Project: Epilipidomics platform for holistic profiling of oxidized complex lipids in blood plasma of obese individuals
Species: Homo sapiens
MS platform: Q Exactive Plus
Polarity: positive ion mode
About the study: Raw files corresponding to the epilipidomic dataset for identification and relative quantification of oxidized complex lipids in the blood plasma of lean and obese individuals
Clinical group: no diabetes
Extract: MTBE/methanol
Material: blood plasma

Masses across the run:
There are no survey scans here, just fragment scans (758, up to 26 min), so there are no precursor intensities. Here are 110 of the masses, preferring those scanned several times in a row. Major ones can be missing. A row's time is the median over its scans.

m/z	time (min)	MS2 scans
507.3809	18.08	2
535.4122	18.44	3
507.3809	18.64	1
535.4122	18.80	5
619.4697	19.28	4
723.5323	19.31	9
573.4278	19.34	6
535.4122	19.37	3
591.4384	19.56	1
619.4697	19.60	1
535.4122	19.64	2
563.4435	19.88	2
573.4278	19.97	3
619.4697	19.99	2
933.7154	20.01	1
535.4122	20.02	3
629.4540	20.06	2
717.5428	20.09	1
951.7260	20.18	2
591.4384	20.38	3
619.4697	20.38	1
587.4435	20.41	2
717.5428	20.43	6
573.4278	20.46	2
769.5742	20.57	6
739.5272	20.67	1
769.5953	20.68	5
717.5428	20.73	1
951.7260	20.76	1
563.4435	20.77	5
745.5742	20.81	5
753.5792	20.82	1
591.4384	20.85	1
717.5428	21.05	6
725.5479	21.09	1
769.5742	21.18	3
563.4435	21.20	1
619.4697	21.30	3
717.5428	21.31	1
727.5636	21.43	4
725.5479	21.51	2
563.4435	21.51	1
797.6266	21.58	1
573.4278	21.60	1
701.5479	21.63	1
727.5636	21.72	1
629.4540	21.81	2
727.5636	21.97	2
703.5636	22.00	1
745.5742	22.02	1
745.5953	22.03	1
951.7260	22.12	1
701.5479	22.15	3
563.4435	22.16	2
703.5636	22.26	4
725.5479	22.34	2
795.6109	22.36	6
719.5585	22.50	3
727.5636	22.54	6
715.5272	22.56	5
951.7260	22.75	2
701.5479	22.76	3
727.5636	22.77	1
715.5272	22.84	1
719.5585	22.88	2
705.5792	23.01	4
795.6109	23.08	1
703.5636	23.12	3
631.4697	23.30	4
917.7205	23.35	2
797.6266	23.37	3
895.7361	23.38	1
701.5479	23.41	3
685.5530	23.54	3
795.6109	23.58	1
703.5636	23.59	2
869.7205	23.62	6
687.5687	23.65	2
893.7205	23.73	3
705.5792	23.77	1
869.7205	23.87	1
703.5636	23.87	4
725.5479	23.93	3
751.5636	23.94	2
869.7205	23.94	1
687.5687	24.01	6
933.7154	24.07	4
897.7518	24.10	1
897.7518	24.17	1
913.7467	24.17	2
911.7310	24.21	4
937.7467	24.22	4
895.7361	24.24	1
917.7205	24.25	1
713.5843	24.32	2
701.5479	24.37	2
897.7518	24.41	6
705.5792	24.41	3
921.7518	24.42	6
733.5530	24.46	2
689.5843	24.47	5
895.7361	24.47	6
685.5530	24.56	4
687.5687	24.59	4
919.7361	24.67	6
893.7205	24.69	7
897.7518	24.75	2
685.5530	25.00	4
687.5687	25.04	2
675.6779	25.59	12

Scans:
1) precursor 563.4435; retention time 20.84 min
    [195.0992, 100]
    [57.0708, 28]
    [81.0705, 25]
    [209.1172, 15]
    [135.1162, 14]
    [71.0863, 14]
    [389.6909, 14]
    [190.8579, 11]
C36H60NaO3+; most likely C36H60O3 as [M+Na]+. No structure assigned. Likely class: Steroids and steroid derivatives.
Structure candidates for C36H60O3 [M+Na]+, most likely first:
  17% CC(=O)CCCCCCC(=O)OC1CCC2(C)C(=CCC3C2CCC2(C)C(C(C)CCCC(C)C)CCC32)C1
  16% CC(C)CCCC(C)C1CCC2C3CC=C4CC(OC(=O)CCCCCCCC=O)CCC4(C)C3CCC12C
  3% CC(C)CCCC(C)C1CCC2C3CC=C4CC(OC(=O)CCC(=O)CC(C)(C)C)CCC4(C)C3CCC12C
  64% other
Annotated peaks:
  m/z 209.1172 C12H17O3+
  m/z 195.0992 C9H16NaO3+
  m/z 81.0705 C6H9+
  m/z 71.0863 C5H11+
  m/z 57.0708 C4H9+

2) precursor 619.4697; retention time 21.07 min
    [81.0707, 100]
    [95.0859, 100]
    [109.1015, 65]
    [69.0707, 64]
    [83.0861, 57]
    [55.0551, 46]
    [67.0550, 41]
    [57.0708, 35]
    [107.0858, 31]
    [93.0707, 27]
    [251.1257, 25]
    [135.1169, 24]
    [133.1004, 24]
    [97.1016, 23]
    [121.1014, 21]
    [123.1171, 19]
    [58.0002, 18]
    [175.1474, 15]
Tentatively the lipid PA O-31:1 (C34H67O7P, [M+H]+). This scan alone may not settle the call.
Annotated peaks:
  m/z 135.1169 C10H15+
  m/z 123.1171 C9H15+
  m/z 121.1014 C9H13+
  m/z 109.1015 C8H13+
  m/z 107.0858 C8H11+
  m/z 97.1016 C7H13+
  m/z 95.0859 C7H11+
  m/z 93.0707 C7H9+
  m/z 83.0861 C6H11+
  m/z 81.0707 C6H9+
  m/z 69.0707 C5H9+
  m/z 67.0550 C5H7+
  m/z 57.0708 C4H9+
  m/z 55.0551 C4H7+

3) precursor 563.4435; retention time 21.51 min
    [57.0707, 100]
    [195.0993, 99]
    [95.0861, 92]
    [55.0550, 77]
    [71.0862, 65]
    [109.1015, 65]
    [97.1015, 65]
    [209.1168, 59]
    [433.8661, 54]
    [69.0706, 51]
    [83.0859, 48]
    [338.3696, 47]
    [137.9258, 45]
C36H60NaO3+; most likely C36H60O3 as [M+Na]+. No structure assigned. Likely class: Steroids and steroid derivatives. This scan alone may not settle the call.
Structure candidates for C36H60O3 [M+Na]+, most likely first:
  12% CC(=O)CCCCCCC(=O)OC1CCC2(C)C(=CCC3C2CCC2(C)C(C(C)CCCC(C)C)CCC32)C1
  11% CC(C)CCCC(C)C1CCC2C3CC=C4CC(OC(=O)CCCCCCCC=O)CCC4(C)C3CCC12C
  77% other
Annotated peaks:
  m/z 195.0993 C9H16NaO3+
  m/z 109.1015 C8H13+
  m/z 97.1015 C7H13+
  m/z 95.0861 C7H11+
  m/z 83.0859 C6H11+
  m/z 71.0862 C5H11+
  m/z 69.0706 C5H9+
  m/z 57.0707 C4H9+
  m/z 55.0550 C4H7+

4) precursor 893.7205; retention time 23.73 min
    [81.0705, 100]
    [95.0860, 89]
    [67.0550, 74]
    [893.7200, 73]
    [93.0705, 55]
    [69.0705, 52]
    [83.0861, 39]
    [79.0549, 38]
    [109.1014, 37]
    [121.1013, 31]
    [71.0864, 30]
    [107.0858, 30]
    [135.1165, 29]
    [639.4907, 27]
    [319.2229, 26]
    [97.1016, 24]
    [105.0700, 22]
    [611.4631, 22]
C55H98NaO7+; most likely C55H98O7 as [M+Na]+. No structure assigned.
Annotated peaks:
  m/z 893.7200 C55H98NaO7+ (precursor)
  m/z 135.1165 C10H15+
  m/z 121.1013 C9H13+
  m/z 109.1014 C8H13+
  m/z 107.0858 C8H11+
  m/z 105.0700 C8H9+
  m/z 97.1016 C7H13+
  m/z 95.0860 C7H11+
  m/z 93.0705 C7H9+
  m/z 83.0861 C6H11+
  m/z 81.0705 C6H9+
  m/z 79.0549 C6H7+
  m/z 71.0864 C5H11+
  m/z 69.0705 C5H9+
  m/z 67.0550 C5H7+

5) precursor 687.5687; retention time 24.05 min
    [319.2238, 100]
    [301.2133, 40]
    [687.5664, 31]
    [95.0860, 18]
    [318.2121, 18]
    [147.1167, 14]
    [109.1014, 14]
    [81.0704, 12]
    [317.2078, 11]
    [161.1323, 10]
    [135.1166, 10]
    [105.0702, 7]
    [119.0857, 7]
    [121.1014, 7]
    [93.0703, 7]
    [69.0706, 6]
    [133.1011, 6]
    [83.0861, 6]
C45H76NaO3+; most likely C45H76O3 as [M+Na]+. No structure assigned.

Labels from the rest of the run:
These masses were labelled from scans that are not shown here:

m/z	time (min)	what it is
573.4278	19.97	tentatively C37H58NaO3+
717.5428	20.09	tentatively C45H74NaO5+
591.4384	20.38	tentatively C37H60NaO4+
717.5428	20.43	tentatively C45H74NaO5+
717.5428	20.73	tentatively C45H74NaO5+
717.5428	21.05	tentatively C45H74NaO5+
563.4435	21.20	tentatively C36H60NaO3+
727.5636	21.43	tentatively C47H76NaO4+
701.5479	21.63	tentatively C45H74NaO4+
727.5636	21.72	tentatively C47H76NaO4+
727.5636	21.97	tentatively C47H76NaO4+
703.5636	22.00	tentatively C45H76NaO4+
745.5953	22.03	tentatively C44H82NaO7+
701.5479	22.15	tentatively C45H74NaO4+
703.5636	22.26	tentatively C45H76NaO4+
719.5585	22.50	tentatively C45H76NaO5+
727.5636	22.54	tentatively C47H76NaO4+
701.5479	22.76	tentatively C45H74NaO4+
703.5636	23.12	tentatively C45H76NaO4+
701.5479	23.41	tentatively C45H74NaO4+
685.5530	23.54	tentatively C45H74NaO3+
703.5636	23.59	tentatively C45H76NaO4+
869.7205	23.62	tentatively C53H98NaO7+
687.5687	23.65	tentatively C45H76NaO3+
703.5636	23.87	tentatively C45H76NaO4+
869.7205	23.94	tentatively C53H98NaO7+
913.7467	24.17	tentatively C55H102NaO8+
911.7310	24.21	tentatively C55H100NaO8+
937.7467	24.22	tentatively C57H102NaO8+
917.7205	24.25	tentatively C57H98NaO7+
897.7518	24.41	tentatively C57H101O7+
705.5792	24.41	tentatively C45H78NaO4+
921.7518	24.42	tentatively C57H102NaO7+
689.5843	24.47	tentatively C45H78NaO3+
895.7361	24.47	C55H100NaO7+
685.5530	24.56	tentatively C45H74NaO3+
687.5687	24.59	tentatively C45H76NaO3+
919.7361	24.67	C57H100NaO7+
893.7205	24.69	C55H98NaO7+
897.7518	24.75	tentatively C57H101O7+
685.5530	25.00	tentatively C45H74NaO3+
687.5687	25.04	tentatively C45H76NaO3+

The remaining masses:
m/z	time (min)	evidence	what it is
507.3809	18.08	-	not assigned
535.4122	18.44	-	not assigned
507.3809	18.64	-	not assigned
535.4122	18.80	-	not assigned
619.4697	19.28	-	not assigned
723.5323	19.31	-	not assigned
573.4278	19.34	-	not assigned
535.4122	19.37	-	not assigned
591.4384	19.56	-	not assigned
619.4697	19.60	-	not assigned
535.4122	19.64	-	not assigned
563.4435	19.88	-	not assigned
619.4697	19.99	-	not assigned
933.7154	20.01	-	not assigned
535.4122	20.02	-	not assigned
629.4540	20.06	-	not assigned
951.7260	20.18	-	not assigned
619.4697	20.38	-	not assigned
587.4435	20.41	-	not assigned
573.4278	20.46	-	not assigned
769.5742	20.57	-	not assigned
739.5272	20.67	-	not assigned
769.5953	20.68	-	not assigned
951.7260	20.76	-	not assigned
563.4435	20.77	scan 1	probably C36H60O3 [M+Na]+
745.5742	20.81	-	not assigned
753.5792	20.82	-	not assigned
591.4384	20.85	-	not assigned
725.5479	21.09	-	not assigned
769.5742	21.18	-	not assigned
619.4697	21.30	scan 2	tentatively PA O-31:1, C34H67O7P [M+H]+
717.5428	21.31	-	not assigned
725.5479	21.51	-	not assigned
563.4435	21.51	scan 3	probably C36H60O3 [M+Na]+
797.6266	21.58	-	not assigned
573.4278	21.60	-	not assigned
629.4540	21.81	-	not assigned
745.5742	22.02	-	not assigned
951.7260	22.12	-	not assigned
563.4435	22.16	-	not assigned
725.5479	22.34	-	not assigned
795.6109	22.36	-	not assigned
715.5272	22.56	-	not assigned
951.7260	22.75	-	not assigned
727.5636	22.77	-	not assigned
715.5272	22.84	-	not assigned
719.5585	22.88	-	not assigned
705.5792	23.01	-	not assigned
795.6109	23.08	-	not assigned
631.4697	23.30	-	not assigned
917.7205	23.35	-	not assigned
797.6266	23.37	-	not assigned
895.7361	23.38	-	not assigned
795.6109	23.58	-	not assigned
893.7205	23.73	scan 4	probably C55H98O7 [M+Na]+
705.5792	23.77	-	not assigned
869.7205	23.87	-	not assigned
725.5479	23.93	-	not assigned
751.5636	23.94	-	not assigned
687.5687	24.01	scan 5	probably C45H76O3 [M+Na]+
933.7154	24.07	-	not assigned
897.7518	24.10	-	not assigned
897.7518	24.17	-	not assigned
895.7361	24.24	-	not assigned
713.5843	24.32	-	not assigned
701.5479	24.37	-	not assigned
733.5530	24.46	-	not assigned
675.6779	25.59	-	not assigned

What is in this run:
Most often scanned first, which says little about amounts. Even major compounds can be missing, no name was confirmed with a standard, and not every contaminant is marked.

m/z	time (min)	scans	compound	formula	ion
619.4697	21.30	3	tentatively PA O-31:1	C34H67O7P	[M+H]+